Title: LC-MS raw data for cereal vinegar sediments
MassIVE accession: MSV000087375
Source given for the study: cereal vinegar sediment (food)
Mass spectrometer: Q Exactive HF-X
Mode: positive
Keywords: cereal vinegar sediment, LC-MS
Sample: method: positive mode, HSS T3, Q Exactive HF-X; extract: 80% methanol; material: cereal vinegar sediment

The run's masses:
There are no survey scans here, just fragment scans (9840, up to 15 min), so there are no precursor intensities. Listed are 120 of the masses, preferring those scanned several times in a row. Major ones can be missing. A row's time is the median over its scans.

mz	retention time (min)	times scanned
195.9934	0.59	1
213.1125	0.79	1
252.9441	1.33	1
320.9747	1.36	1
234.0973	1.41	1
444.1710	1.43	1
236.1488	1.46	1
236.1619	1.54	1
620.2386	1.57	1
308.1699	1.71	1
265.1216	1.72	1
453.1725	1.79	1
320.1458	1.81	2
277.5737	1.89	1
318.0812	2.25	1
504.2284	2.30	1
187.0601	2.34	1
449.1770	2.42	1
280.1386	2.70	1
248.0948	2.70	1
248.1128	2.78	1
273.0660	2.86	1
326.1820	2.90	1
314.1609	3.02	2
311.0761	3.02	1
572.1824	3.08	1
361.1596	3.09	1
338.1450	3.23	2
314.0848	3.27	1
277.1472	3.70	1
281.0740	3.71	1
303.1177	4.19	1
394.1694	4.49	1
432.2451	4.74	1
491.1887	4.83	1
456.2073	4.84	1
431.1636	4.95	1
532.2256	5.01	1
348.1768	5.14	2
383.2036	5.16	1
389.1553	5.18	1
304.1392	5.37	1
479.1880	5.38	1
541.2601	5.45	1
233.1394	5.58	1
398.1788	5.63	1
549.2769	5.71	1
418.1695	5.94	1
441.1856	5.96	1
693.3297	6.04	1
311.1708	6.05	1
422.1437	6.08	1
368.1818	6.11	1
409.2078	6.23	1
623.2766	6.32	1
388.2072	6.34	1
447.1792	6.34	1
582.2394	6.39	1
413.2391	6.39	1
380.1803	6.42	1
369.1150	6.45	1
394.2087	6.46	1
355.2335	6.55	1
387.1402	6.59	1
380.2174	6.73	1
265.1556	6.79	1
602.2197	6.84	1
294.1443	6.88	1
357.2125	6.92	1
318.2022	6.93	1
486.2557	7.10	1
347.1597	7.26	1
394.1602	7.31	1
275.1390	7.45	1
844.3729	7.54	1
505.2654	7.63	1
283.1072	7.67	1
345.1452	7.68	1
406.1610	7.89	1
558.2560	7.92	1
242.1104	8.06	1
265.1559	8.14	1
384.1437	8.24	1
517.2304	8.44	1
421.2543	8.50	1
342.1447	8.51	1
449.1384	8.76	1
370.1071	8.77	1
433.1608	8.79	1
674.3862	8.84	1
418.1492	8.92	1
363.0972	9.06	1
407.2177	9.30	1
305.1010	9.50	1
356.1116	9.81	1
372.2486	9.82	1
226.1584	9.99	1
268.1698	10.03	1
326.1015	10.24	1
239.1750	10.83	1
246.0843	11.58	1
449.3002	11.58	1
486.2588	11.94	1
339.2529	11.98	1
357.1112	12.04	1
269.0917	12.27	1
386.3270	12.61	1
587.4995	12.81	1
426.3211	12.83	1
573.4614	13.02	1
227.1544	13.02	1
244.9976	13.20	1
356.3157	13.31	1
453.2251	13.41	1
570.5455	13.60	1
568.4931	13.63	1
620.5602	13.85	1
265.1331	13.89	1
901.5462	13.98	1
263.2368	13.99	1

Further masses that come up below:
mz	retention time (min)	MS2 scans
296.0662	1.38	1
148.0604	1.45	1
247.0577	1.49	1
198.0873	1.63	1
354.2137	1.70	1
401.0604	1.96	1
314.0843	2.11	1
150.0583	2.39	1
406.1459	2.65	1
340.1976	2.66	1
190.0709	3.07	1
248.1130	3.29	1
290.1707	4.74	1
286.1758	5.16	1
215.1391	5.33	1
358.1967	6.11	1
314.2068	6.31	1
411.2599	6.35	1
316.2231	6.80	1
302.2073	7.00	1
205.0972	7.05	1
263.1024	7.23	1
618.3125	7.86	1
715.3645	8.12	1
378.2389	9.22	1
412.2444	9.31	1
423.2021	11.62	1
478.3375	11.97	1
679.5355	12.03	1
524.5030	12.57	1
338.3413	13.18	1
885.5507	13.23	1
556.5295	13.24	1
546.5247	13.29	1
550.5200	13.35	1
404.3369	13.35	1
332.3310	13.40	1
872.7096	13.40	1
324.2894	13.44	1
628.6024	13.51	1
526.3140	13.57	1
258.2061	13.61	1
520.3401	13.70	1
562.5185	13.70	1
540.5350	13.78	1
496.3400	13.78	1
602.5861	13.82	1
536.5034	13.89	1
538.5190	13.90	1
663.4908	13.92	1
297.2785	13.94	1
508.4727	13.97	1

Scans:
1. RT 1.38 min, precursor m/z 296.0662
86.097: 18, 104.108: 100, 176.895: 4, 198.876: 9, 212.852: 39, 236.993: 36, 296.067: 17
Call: [M+K]+ of C8H20NO6P, probably Glycero-3-phosphocholine, C[N+](C)(C)CCOP(=O)([O-])OCC(O)CO. (p = 0.75).
Peaks:
86.097 = C5H12N+
104.108 = C5H14NO+ choline
236.993 = C5H11KO6P+ from *CCOP(=O)([O-])OCC(O)CO
296.067 = precursor
Chance of each structure for C8H20NO6P [M+K]+:
0.75 Glycero-3-phosphocholine, C[N+](C)(C)CCOP(=O)([O-])OCC(O)CO
0.25 none of these

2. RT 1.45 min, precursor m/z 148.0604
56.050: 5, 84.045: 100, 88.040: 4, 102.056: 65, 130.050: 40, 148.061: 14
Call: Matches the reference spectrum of glutamic acid. Formula C5H9NO4, ion [M+H]+, structure NC(CCC(=O)O)C(=O)O.
Peaks:
56.050 = C3H6N+ loss of C2H4O4
84.045 = C4H6NO+ loss of CH2O2 + H2O
102.056 = C4H8NO2+ loss of CH2O2
130.050 = C5H8NO3+ loss of H2O
148.061 = precursor

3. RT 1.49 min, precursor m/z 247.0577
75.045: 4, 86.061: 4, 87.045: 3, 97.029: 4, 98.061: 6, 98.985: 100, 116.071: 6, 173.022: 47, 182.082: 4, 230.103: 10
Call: [M+H]+ of C6H15O8P, probably glycero-3-phospho-(1'-glycerol), O=P(O)(OCC(O)CO)OCC(O)CO. (p = 0.70).
Peaks:
98.985 = H4O4P+ loss of C6H12O4
173.022 = C3H10O6P+ loss of C3H6O2
Chance of each structure for C6H15O8P [M+H]+:
0.70 glycero-3-phospho-(1'-glycerol), O=P(O)(OCC(O)CO)OCC(O)CO
0.04 O=P(O)(OCC(O)CO)OC(CO)CO
0.26 none of these

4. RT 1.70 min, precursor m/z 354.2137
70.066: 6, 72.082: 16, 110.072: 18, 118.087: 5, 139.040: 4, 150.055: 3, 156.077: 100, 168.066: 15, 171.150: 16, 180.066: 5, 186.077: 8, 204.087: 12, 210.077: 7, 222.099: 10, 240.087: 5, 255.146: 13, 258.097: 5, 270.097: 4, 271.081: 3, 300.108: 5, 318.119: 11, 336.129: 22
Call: [M+H]+ of C16H27N5O4; a weak lead is CC(C)C(N)C(=O)NC(C(=O)NC(Cc1cnc[nH]1)C(=O)O)C(C)C or something close to it. (p = 0.52).
Peaks:
70.066 = C4H8N+
72.082 = C4H10N+
110.072 = C5H8N3+
118.087 = C5H12NO2+
156.077 = C6H10N3O2+ loss of C10H18N2O2
168.066 = C8H10NO3+ loss of C8H18N4O
171.150 = C9H19N2O+ loss of C7H9N3O3
180.066 = C9H10NO3+ loss of C7H18N4O
186.077 = C8H12NO4+ loss of C8H16N4
210.077 = C10H12NO4+ loss of C6H16N4
222.099 = C9H12N5O2+ loss of C7H16O2
255.146 = C11H19N4O3+ loss of C5H9NO
Chance of each structure for C16H27N5O4 [M+H]+:
0.18 CC(C)C(N)C(=O)NC(C(=O)NC(Cc1cnc[nH]1)C(=O)O)C(C)C
0.82 none of these

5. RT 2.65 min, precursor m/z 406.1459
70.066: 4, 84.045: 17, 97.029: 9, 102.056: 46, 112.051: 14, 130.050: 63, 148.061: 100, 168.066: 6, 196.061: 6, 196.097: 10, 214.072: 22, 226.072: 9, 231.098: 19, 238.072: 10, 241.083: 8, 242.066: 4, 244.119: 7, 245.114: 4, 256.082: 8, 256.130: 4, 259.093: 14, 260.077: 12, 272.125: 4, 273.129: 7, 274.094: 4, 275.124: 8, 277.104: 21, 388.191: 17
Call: Tentatively H-gamma-Glu-gamma-Glu-Glu-OH, NC(CCC(=O)NC(CCC(=O)NC(CCC(=O)O)C(=O)O)C(=O)O)C(=O)O (C15H23N3O10, [M+H]+). (p = 0.52).
Peaks:
84.045 = C4H6NO+
97.029 = C5H5O2+
102.056 = C4H8NO2+
112.051 = C4H6N3O+
130.050 = C5H8NO3+
148.061 = C5H10NO4+
168.066 = C8H10NO3+
196.061 = C9H10NO4+
196.097 = C10H14NO3+
214.072 = C9H12NO5+ loss of C6H12N2O5
226.072 = C10H12NO5+ loss of C5H12N2O5
231.098 = C9H15N2O5+ loss of C6H9NO5
238.072 = C11H12NO5+ loss of C4H12N2O5
241.083 = C10H13N2O5+ loss of C5H11NO5
244.119 = C11H18NO5+ loss of C4H6N2O5
256.082 = C11H14NO6+ loss of C4H10N2O4
256.130 = C11H18N3O4+ loss of C4H6O6
259.093 = C10H15N2O6+ loss of C5H9NO4
260.077 = C10H14NO7+ loss of C5H10N2O3
274.094 = C11H16NO7+ loss of C4H8N2O3
275.124 = C11H19N2O6+ loss of C4H5NO4
277.104 = C10H17N2O7+ loss of C5H7NO3
Chance of each structure for C15H23N3O10 [M+H]+:
0.52 H-gamma-Glu-gamma-Glu-Glu-OH, NC(CCC(=O)NC(CCC(=O)NC(CCC(=O)O)C(=O)O)C(=O)O)C(=O)O
0.06 H-Glu-Glu-Glu-OH, NC(CCC(=O)O)C(=O)NC(CCC(=O)O)C(=O)NC(CCC(=O)O)C(=O)O
0.05 NC(CCC(=O)NC(CCC(=O)O)C(=O)NC(CCC(=O)O)C(=O)O)C(=O)O
0.03 NC(CCC(=O)O)C(=O)NC(CCC(=O)NC(CCC(=O)O)C(=O)O)C(=O)O
0.34 none of these

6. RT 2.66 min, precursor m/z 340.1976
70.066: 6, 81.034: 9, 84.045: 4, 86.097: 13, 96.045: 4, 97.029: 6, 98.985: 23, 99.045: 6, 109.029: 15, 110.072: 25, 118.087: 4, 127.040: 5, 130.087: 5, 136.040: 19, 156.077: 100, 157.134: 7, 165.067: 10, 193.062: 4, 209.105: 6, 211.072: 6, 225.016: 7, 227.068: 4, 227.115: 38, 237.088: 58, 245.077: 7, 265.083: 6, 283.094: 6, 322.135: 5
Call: [M+H]+ of C15H25N5O4; a weak lead is CCC(C)C(N)C(=O)NC(C)C(=O)NC(Cc1cnc[nH]1)C(=O)O or something close to it. (p = 0.50).
Peaks:
70.066 = C4H8N+
81.034 = C5H5O+
86.097 = C5H12N+
97.029 = C5H5O2+
99.045 = C5H7O2+
109.029 = C6H5O2+
110.072 = C5H8N3+
118.087 = C5H12NO2+
127.040 = C6H7O3+
130.087 = C6H12NO2+
136.040 = C7H6NO2+
156.077 = C6H10N3O2+ loss of C9H16N2O2
157.134 = C8H17N2O+ loss of C7H9N3O3
165.067 = C8H9N2O2+ loss of C7H17N3O2
209.105 = C9H13N4O2+ loss of C6H13NO2
211.072 = C9H11N2O4+ loss of C6H15N3
227.115 = C9H15N4O3+ loss of C6H11NO
237.088 = C11H13N2O4+ loss of C4H13N3

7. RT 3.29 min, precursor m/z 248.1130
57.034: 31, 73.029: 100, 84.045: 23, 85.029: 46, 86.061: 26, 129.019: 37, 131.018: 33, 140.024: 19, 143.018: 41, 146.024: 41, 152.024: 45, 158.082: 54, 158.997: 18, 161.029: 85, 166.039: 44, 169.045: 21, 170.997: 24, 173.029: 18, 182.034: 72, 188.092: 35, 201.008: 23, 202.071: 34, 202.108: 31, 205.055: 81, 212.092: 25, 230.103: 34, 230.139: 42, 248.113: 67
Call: [M+H]+ of C10H17NO6; a weak lead is Linamarin, CC(C)(C#N)OC1OC(CO)C(O)C(O)C1O or something close to it.

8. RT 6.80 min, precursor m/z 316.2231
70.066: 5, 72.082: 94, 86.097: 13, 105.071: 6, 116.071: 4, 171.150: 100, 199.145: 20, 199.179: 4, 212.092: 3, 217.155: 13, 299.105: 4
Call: [M+H]+ of C15H29N3O4; probably CC(C)C(N)C(=O)NC(C(=O)NC(C(=O)O)C(C)C)C(C)C or a near isomer. (p = 0.71).
Peaks:
70.066 = C4H8N+
72.082 = C4H10N+
86.097 = C5H12N+
105.071 = C8H9+
171.150 = C9H19N2O+ loss of C6H11NO3
199.145 = C10H19N2O2+ loss of C5H11NO2
217.155 = C10H21N2O3+ loss of C5H9NO

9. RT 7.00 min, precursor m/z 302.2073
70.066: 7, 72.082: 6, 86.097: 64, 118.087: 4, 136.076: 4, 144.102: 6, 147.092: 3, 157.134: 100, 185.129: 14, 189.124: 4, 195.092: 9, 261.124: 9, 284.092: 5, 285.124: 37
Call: [M+H]+ of C14H27N3O4; a weak lead is Ala-Ile-Val, CCC(C)C(NC(=O)C(C)N)C(=O)NC(C(=O)O)C(C)C or something close to it. (p = 0.55).
Peaks:
70.066 = C4H8N+
72.082 = C4H10N+
86.097 = C5H12N+
136.076 = C8H10NO+
144.102 = C7H14NO2+ loss of C7H14N2O2
157.134 = C8H17N2O+ loss of C6H11NO3
185.129 = C9H17N2O2+ loss of C5H11NO2

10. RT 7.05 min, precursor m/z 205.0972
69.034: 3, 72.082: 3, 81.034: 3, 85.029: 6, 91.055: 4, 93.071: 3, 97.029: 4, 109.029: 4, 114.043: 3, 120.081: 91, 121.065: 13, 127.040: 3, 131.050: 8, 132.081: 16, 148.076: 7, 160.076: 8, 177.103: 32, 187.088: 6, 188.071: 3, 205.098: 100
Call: [M+H]+ of C11H12N2O2; a weak lead is O=C1CNC(=O)C(Cc2ccccc2)N1 or something close to it. (p = 0.56).
Peaks:
85.029 = C4H5O2+ loss of C7H8N2
97.029 = C5H5O2+ loss of C6H8N2
109.029 = C6H5O2+ loss of C5H8N2
120.081 = C8H10N+ loss of C3H3NO2
121.065 = C8H9O+ loss of C3H4N2O
131.050 = C9H7O+ loss of C2H6N2O
132.081 = C9H10N+ loss of C2H3NO2
148.076 = C9H10NO+ loss of C2H3NO
160.076 = C10H10NO+ loss of CH3NO
177.103 = C10H13N2O+ loss of CO
187.088 = C11H11N2O+ loss of H2O
205.098 = precursor

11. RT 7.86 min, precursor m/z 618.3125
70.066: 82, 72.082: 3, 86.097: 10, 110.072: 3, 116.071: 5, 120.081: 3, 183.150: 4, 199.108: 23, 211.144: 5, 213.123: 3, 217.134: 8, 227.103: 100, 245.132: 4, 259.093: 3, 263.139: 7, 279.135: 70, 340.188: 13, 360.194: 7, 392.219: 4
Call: [M+H]+ of C30H43N5O9; a weak lead is CC(C)CC(NC(=O)C(CCC(=O)O)NC(=O)C1CCCN1)C(=O)N1CCCC1C(=O)NC(Cc1ccc(O)cc1)C(=O)O or something close to it. (p = 0.52). Likely class: Polypeptides.
Peaks:
70.066 = C4H8N+
86.097 = C5H12N+
116.071 = C5H10NO2+
199.108 = C9H15N2O3+
211.144 = C11H19N2O2+
217.134 = C13H17N2O+
227.103 = C10H15N2O4+
279.135 = C14H19N2O4+
340.188 = C16H26N3O5+
360.194 = C19H26N3O4+
392.219 = C20H30N3O5+

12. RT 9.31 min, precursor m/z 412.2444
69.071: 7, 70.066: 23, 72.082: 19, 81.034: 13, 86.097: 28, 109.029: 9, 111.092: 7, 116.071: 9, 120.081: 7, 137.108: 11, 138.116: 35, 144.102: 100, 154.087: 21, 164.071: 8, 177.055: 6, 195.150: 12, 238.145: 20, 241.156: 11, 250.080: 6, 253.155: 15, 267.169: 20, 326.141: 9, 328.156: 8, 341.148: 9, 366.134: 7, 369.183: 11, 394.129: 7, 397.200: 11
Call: [M+H]+ of C20H33N3O6; a weak lead is CCCNC(=O)C1OC1C(=O)NC(C(=O)N1CCCC1C(=O)OCC)C(C)CC or something close to it. (p = 0.51).
Peaks:
69.071 = C5H9+
70.066 = C4H8N+
72.082 = C4H10N+
81.034 = C5H5O+
86.097 = C5H12N+
109.029 = C6H5O2+
111.092 = C6H11N2+
116.071 = C5H10NO2+
120.081 = C8H10N+
137.108 = C8H13N2+
144.102 = C7H14NO2+
154.087 = C8H12NO2+
164.071 = C9H10NO2+
177.055 = C10H9O3+
195.150 = C11H19N2O+
238.145 = C13H20NO3+ loss of C7H14N2O3
241.156 = C12H21N2O3+ loss of C8H13NO3
253.155 = C13H21N2O3+ loss of C7H13NO3
Chance of each structure for C20H33N3O6 [M+H]+:
0.11 CCCNC(=O)C1OC1C(=O)NC(C(=O)N1CCCC1C(=O)OCC)C(C)CC
0.89 none of these

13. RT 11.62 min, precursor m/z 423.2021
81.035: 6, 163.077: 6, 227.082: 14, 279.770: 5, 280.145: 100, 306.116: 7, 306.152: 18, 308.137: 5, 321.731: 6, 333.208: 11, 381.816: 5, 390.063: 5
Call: [M+H]+ of C23H26N4O4; probably Cc1nc(C(=O)NC(C(=O)N2CCCC2C(=O)O)C(C)C)cc2c1[nH]c1ccccc12 or a near isomer. (p = 0.74).
Peaks:
81.035 = C5H5O+
163.077 = C10H11O2+
227.082 = C13H11N2O2+ loss of C10H16N2O2
280.145 = C17H18N3O+ loss of C6H9NO3

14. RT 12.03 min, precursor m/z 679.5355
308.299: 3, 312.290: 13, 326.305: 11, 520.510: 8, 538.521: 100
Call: Tentatively the lipid PE-Cer 34:0;O3 (C36H75N2O7P, [M+H]+). A better scan would help confirm this. (p = 0.66).
Peaks:
312.290 = C19H38NO2+
520.510 = C34H66NO2+
538.521 = C34H68NO3+ loss of C2H8NO4P

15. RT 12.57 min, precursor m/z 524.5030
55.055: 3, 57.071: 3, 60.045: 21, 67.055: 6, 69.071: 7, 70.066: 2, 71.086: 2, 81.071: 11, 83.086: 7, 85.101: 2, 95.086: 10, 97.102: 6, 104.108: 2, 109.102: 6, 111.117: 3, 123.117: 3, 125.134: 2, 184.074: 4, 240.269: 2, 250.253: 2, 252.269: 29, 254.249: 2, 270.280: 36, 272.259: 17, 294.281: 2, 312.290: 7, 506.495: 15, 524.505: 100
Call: Likely the lipid Cer 33:0;O3 (C33H67NO4, [M+H-H2O]+). (p = 0.76).
Peaks:
55.055 = C4H7+
57.071 = C4H9+
60.045 = C2H6NO+
67.055 = C5H7+
69.071 = C5H9+
70.066 = C4H8N+
71.086 = C5H11+
81.071 = C6H9+
83.086 = C6H11+
85.101 = C6H13+
95.086 = C7H11+
97.102 = C7H13+
104.108 = C5H14NO+
109.102 = C8H13+
111.117 = C8H15+
123.117 = C9H15+
125.134 = C9H17+
240.269 = C16H34N+
252.269 = C17H34N+
254.249 = C16H32NO+
270.280 = C17H36NO+
272.259 = C16H34NO2+
294.281 = C19H36NO+
312.290 = C19H38NO2+
506.495 = C33H64NO2+ loss of H2O
524.505 = precursor

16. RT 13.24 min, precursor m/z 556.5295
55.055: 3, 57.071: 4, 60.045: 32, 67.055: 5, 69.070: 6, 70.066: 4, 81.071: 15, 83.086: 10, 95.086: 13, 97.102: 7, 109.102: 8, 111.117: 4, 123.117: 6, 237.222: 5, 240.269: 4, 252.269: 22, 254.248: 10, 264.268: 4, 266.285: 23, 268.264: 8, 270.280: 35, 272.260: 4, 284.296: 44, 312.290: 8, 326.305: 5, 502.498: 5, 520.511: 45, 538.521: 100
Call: Likely the lipid Cer 34:0;O3 (C34H69NO4, [M+H]+). (p = 0.88).
Peaks:
57.071 = C4H9+
60.045 = C2H6NO+
67.055 = C5H7+
69.070 = C5H9+
70.066 = C4H8N+
81.071 = C6H9+
83.086 = C6H11+
95.086 = C7H11+
97.102 = C7H13+
109.102 = C8H13+
123.117 = C9H15+
237.222 = C16H29O+
252.269 = C17H34N+
254.248 = C16H32NO+
266.285 = C18H36N+
268.264 = C17H34NO+
270.280 = C17H36NO+
284.296 = C18H38NO+
312.290 = C19H38NO2+
520.511 = C34H66NO2+ loss of 2 H2O
538.521 = C34H68NO3+ loss of H2O

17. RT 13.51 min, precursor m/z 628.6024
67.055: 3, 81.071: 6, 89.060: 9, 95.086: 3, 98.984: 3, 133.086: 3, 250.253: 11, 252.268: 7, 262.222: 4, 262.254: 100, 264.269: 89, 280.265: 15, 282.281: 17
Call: ceramide; Cer 42:3;O2; C42H79NO3; [M+H-H2O]+. Sum composition; the individual chains are not resolved.
Peaks:
81.071 = C6H9+
262.254 = C18H32N+
264.269 = C18H34N+
280.265 = C18H34NO+
282.281 = C18H36NO+

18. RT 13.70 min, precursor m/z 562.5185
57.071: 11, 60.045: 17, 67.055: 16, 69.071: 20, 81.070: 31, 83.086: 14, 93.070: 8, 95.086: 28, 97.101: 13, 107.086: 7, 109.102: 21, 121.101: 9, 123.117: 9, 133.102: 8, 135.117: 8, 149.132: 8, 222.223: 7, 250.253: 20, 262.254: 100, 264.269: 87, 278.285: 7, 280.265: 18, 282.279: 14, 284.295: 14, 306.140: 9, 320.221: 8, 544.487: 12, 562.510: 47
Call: Lipid: Cer 36:3;O2 (C36H67NO3, [M+H]+).
Peaks:
57.071 = C4H9+
60.045 = C2H6NO+
67.055 = C5H7+
69.071 = C5H9+
81.070 = C6H9+
83.086 = C6H11+
93.070 = C7H9+
95.086 = C7H11+
97.101 = C7H13+
107.086 = C8H11+
109.102 = C8H13+
121.101 = C9H13+
123.117 = C9H15+
133.102 = C10H13+
135.117 = C10H15+
222.223 = C15H28N+
262.254 = C18H32N+
264.269 = C18H34N+
278.285 = C19H36N+
280.265 = C18H34NO+
544.487 = C36H64O3+•

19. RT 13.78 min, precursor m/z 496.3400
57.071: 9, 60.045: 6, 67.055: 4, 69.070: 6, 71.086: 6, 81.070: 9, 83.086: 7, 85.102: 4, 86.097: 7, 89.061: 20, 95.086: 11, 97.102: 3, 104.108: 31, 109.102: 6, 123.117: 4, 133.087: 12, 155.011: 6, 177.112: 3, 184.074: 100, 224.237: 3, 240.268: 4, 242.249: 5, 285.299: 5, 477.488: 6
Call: lysophosphatidylcholine; LPC 16:0; C24H50NO7P; [M+H]+.
Peaks:
57.071 = C4H9+
60.045 = C2H6NO+
67.055 = C5H7+
69.070 = C5H9+
71.086 = C5H11+
81.070 = C6H9+
83.086 = C6H11+
85.102 = C6H13+
86.097 = C5H12N+
95.086 = C7H11+
104.108 = C5H14NO+
109.102 = C8H13+
123.117 = C9H15+
155.011 = C3H8O5P+
184.074 = C5H15NO4P+
242.249 = C15H32NO+

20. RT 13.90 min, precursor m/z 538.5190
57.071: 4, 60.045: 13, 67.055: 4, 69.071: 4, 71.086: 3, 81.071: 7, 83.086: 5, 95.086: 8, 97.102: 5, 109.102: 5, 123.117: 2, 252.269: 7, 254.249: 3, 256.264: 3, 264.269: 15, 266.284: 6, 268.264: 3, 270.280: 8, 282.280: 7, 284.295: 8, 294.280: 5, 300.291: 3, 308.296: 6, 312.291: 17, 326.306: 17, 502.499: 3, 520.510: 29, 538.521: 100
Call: ceramide; Cer 18:1;O2/16:0; C34H67NO3; [M+H]+.
Peaks:
57.071 = C4H9+
60.045 = C2H6NO+
67.055 = C5H7+
69.071 = C5H9+
71.086 = C5H11+
81.071 = C6H9+
83.086 = C6H11+
95.086 = C7H11+
97.102 = C7H13+
109.102 = C8H13+
123.117 = C9H15+
252.269 = C17H34N+
254.249 = C16H32NO+
256.264 = C16H34NO+
264.269 = C18H34N+
268.264 = C17H34NO+
270.280 = C17H36NO+
282.280 = C18H36NO+
284.295 = C18H38NO+
294.280 = C19H36NO+
300.291 = C18H38NO2+
308.296 = C20H38NO+
312.291 = C19H38NO2+
326.306 = C20H40NO2+
502.499 = C34H64NO+ loss of 2 H2O
520.510 = C34H66NO2+ loss of H2O
538.521 = precursor

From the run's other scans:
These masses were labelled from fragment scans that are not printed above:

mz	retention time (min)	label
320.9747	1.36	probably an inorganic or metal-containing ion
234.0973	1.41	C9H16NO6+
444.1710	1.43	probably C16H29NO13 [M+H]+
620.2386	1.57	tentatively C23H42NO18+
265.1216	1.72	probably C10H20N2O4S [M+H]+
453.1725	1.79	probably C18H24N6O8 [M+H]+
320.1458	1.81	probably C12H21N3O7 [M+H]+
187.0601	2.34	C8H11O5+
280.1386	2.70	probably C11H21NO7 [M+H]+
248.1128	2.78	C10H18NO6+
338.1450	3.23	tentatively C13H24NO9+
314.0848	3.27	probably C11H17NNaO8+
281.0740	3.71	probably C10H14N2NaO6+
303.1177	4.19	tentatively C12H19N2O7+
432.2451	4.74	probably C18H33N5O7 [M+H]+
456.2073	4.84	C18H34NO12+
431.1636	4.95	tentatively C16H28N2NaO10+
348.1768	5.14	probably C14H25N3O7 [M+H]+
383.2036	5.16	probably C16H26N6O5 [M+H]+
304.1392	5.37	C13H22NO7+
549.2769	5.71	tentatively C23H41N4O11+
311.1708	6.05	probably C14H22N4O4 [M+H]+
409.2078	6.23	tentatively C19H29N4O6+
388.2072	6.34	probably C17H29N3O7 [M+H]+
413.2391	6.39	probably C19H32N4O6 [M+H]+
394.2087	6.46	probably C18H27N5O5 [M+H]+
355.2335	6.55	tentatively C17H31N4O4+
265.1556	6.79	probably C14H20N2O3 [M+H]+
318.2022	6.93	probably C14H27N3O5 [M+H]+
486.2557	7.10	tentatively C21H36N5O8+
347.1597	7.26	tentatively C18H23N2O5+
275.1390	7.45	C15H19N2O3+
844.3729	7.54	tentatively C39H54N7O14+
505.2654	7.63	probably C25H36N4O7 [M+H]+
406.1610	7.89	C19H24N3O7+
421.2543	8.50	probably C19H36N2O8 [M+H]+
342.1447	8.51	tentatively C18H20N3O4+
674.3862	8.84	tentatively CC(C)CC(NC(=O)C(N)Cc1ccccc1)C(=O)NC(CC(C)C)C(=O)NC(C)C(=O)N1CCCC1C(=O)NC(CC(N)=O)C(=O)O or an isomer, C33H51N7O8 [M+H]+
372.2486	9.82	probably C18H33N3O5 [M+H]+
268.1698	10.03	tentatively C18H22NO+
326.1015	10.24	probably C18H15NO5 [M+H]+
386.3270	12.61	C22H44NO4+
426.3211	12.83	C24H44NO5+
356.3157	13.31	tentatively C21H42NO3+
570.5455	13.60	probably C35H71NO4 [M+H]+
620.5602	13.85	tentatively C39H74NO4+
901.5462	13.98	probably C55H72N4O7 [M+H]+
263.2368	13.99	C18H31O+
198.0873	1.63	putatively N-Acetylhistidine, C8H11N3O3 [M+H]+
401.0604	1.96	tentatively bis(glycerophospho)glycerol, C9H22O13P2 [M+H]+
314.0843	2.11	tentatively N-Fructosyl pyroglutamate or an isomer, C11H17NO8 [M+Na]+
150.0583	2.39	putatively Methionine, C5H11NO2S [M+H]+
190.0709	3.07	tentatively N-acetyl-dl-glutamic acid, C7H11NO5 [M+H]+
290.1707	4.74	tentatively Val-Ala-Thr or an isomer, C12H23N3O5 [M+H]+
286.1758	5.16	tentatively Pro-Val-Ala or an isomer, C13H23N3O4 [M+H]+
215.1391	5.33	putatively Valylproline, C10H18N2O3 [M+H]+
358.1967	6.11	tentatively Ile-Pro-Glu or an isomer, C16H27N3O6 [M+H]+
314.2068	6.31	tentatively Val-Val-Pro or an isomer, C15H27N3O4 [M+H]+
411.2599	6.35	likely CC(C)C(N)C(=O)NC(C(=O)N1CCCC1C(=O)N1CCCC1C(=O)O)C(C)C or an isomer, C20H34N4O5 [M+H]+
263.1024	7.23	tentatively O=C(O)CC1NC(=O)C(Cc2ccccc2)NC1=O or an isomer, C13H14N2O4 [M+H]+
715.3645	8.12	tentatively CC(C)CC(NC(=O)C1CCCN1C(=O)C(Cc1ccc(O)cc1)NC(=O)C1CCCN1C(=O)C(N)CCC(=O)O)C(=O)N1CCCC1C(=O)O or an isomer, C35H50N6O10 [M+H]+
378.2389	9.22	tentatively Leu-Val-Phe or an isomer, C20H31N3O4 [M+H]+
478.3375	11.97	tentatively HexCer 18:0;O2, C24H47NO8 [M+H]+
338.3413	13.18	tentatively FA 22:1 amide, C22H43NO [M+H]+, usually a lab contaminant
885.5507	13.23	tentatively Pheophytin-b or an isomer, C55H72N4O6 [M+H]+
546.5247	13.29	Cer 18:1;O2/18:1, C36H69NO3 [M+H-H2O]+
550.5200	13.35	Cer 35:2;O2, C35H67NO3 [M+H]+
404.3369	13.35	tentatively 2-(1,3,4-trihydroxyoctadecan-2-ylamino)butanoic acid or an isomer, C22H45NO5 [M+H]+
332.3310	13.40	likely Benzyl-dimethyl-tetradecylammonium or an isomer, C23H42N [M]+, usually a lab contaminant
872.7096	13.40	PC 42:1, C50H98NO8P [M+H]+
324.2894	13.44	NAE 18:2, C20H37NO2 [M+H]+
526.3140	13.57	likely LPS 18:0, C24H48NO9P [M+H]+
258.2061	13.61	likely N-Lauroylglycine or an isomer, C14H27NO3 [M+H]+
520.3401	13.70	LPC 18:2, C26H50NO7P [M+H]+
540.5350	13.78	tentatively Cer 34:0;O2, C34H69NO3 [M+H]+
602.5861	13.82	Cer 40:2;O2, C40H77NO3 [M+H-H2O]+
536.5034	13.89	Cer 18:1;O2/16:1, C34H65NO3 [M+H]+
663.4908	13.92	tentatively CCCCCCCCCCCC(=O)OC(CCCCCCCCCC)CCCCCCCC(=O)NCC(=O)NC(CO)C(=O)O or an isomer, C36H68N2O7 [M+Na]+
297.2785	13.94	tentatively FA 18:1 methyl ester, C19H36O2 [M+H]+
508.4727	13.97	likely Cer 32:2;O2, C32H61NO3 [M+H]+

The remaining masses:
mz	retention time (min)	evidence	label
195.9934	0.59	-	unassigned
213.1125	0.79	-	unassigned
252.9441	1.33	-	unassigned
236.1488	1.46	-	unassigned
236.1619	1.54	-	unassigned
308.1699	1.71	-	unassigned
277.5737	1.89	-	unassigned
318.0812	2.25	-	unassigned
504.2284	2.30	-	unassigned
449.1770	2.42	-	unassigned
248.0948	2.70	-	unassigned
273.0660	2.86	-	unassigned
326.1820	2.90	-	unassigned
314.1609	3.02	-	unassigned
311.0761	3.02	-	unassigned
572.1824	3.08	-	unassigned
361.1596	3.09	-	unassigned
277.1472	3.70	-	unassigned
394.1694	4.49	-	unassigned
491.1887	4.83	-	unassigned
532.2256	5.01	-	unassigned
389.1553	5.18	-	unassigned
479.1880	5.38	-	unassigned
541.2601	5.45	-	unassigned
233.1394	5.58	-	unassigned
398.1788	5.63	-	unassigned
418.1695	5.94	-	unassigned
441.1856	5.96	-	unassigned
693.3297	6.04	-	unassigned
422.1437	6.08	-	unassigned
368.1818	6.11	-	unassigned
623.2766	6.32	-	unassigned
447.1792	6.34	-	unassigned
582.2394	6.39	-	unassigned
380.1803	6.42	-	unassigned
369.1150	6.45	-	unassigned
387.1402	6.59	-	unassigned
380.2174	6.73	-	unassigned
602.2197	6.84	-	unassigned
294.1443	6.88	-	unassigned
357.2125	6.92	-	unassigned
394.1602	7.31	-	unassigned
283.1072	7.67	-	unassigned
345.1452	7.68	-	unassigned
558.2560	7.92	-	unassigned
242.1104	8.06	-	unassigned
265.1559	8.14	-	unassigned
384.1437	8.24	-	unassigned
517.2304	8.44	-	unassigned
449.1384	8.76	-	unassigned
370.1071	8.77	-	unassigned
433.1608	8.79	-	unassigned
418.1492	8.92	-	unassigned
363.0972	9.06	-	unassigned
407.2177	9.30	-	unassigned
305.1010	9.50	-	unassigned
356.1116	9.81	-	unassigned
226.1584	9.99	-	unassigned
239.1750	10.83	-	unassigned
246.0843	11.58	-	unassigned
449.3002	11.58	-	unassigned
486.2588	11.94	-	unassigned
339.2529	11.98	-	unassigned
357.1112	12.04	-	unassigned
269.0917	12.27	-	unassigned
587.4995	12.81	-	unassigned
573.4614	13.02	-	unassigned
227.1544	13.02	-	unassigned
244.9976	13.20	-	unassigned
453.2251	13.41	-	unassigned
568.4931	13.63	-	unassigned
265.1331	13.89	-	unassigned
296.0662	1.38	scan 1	likely Glycero-3-phosphocholine, C8H20NO6P [M+K]+
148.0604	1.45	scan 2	putatively glutamic acid, C5H9NO4 [M+H]+
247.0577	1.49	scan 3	likely glycero-3-phospho-(1'-glycerol), C6H15O8P [M+H]+
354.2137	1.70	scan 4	tentatively CC(C)C(N)C(=O)NC(C(=O)NC(Cc1cnc[nH]1)C(=O)O)C(C)C or an isomer, C16H27N5O4 [M+H]+
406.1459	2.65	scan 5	tentatively H-gamma-Glu-gamma-Glu-Glu-OH, C15H23N3O10 [M+H]+
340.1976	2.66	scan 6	tentatively CCC(C)C(N)C(=O)NC(C)C(=O)NC(Cc1cnc[nH]1)C(=O)O or an isomer, C15H25N5O4 [M+H]+
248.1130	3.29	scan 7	tentatively Linamarin or an isomer, C10H17NO6 [M+H]+
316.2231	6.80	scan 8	likely CC(C)C(N)C(=O)NC(C(=O)NC(C(=O)O)C(C)C)C(C)C or an isomer, C15H29N3O4 [M+H]+
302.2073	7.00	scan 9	tentatively Ala-Ile-Val or an isomer, C14H27N3O4 [M+H]+
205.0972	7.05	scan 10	tentatively O=C1CNC(=O)C(Cc2ccccc2)N1 or an isomer, C11H12N2O2 [M+H]+
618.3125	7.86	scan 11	tentatively CC(C)CC(NC(=O)C(CCC(=O)O)NC(=O)C1CCCN1)C(=O)N1CCCC1C(=O)NC(Cc1ccc(O)cc1)C(=O)O or an isomer, C30H43N5O9 [M+H]+
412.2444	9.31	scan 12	tentatively CCCNC(=O)C1OC1C(=O)NC(C(=O)N1CCCC1C(=O)OCC)C(C)CC or an isomer, C20H33N3O6 [M+H]+
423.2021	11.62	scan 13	likely Cc1nc(C(=O)NC(C(=O)N2CCCC2C(=O)O)C(C)C)cc2c1[nH]c1ccccc12 or an isomer, C23H26N4O4 [M+H]+
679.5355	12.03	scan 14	tentatively PE-Cer 34:0;O3, C36H75N2O7P [M+H]+
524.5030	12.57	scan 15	likely Cer 33:0;O3, C33H67NO4 [M+H-H2O]+
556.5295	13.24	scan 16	likely Cer 34:0;O3, C34H69NO4 [M+H]+
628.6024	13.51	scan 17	Cer 42:3;O2, C42H79NO3 [M+H-H2O]+
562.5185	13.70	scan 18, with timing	Cer 36:3;O2, C36H67NO3 [M+H]+, though it may just be [M+Na]+ of the molecule that gives 540.5350 (tentatively Cer 34:0;O2)
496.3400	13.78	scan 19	LPC 16:0, C24H50NO7P [M+H]+
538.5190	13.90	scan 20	Cer 18:1;O2/16:0, C34H67NO3 [M+H]+

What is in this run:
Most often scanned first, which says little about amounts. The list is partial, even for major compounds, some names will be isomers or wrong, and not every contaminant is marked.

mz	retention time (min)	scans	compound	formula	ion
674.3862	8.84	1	tentatively CC(C)CC(NC(=O)C(N)Cc1ccccc1)C(=O)NC(CC(C)C)C(=O)NC(C)C(=O)N1CCCC1C(=O)NC(CC(N)=O)C(=O)O or an isomer	C33H51N7O8	[M+H]+
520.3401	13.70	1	LPC 18:2	C26H50NO7P	[M+H]+
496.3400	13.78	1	LPC 16:0	C24H50NO7P	[M+H]+
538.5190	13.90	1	Cer 18:1;O2/16:0	C34H67NO3	[M+H]+
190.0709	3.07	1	tentatively N-acetyl-dl-glutamic acid	C7H11NO5	[M+H]+
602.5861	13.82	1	Cer 40:2;O2	C40H77NO3	[M+H-H2O]+
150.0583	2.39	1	putatively Methionine	C5H11NO2S	[M+H]+
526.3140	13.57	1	likely LPS 18:0	C24H48NO9P	[M+H]+
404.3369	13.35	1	tentatively 2-(1,3,4-trihydroxyoctadecan-2-ylamino)butanoic acid or an isomer	C22H45NO5	[M+H]+
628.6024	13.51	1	Cer 42:3;O2	C42H79NO3	[M+H-H2O]+
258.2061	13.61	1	likely N-Lauroylglycine or an isomer	C14H27NO3	[M+H]+
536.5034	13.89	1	Cer 18:1;O2/16:1	C34H65NO3	[M+H]+
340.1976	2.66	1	tentatively CCC(C)C(N)C(=O)NC(C)C(=O)NC(Cc1cnc[nH]1)C(=O)O or an isomer	C15H25N5O4	[M+H]+
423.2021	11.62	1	likely Cc1nc(C(=O)NC(C(=O)N2CCCC2C(=O)O)C(C)C)cc2c1[nH]c1ccccc12 or an isomer	C23H26N4O4	[M+H]+
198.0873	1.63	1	putatively N-Acetylhistidine	C8H11N3O3	[M+H]+
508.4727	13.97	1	likely Cer 32:2;O2	C32H61NO3	[M+H]+
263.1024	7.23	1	tentatively O=C(O)CC1NC(=O)C(Cc2ccccc2)NC1=O or an isomer	C13H14N2O4	[M+H]+
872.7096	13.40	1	PC 42:1	C50H98NO8P	[M+H]+
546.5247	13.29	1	Cer 18:1;O2/18:1	C36H69NO3	[M+H-H2O]+
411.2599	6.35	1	likely CC(C)C(N)C(=O)NC(C(=O)N1CCCC1C(=O)N1CCCC1C(=O)O)C(C)C or an isomer	C20H34N4O5	[M+H]+
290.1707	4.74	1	tentatively Val-Ala-Thr or an isomer	C12H23N3O5	[M+H]+
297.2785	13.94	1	tentatively FA 18:1 methyl ester	C19H36O2	[M+H]+
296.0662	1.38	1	likely Glycero-3-phosphocholine	C8H20NO6P	[M+K]+
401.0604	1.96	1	tentatively bis(glycerophospho)glycerol	C9H22O13P2	[M+H]+
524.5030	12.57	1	likely Cer 33:0;O3	C33H67NO4	[M+H-H2O]+
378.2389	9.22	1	tentatively Leu-Val-Phe or an isomer	C20H31N3O4	[M+H]+
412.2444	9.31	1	tentatively CCCNC(=O)C1OC1C(=O)NC(C(=O)N1CCCC1C(=O)OCC)C(C)CC or an isomer	C20H33N3O6	[M+H]+
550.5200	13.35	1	Cer 35:2;O2	C35H67NO3	[M+H]+
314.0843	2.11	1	tentatively N-Fructosyl pyroglutamate or an isomer	C11H17NO8	[M+Na]+
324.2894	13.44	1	NAE 18:2	C20H37NO2	[M+H]+
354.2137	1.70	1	tentatively CC(C)C(N)C(=O)NC(C(=O)NC(Cc1cnc[nH]1)C(=O)O)C(C)C or an isomer	C16H27N5O4	[M+H]+
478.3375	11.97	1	tentatively HexCer 18:0;O2	C24H47NO8	[M+H]+
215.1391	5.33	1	putatively Valylproline	C10H18N2O3	[M+H]+
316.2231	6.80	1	likely CC(C)C(N)C(=O)NC(C(=O)NC(C(=O)O)C(C)C)C(C)C or an isomer	C15H29N3O4	[M+H]+
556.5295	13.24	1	likely Cer 34:0;O3	C34H69NO4	[M+H]+
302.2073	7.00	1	tentatively Ala-Ile-Val or an isomer	C14H27N3O4	[M+H]+
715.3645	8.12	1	tentatively CC(C)CC(NC(=O)C1CCCN1C(=O)C(Cc1ccc(O)cc1)NC(=O)C1CCCN1C(=O)C(N)CCC(=O)O)C(=O)N1CCCC1C(=O)O or an isomer	C35H50N6O10	[M+H]+
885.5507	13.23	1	tentatively Pheophytin-b or an isomer	C55H72N4O6	[M+H]+
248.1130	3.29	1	tentatively Linamarin or an isomer	C10H17NO6	[M+H]+
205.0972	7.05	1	tentatively O=C1CNC(=O)C(Cc2ccccc2)N1 or an isomer	C11H12N2O2	[M+H]+
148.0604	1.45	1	putatively glutamic acid	C5H9NO4	[M+H]+
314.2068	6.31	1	tentatively Val-Val-Pro or an isomer	C15H27N3O4	[M+H]+
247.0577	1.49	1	likely glycero-3-phospho-(1'-glycerol)	C6H15O8P	[M+H]+
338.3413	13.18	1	tentatively FA 22:1 amide, usually a lab contaminant	C22H43NO	[M+H]+
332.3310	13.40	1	likely Benzyl-dimethyl-tetradecylammonium or an isomer, usually a lab contaminant	C23H42N	[M]+
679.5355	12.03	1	tentatively PE-Cer 34:0;O3	C36H75N2O7P	[M+H]+
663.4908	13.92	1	tentatively CCCCCCCCCCCC(=O)OC(CCCCCCCCCC)CCCCCCCC(=O)NCC(=O)NC(CO)C(=O)O or an isomer	C36H68N2O7	[M+Na]+
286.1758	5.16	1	tentatively Pro-Val-Ala or an isomer	C13H23N3O4	[M+H]+
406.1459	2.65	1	tentatively H-gamma-Glu-gamma-Glu-Glu-OH	C15H23N3O10	[M+H]+
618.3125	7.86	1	tentatively CC(C)CC(NC(=O)C(CCC(=O)O)NC(=O)C1CCCN1)C(=O)N1CCCC1C(=O)NC(Cc1ccc(O)cc1)C(=O)O or an isomer	C30H43N5O9	[M+H]+
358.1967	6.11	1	tentatively Ile-Pro-Glu or an isomer	C16H27N3O6	[M+H]+
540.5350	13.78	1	tentatively Cer 34:0;O2	C34H69NO3	[M+H]+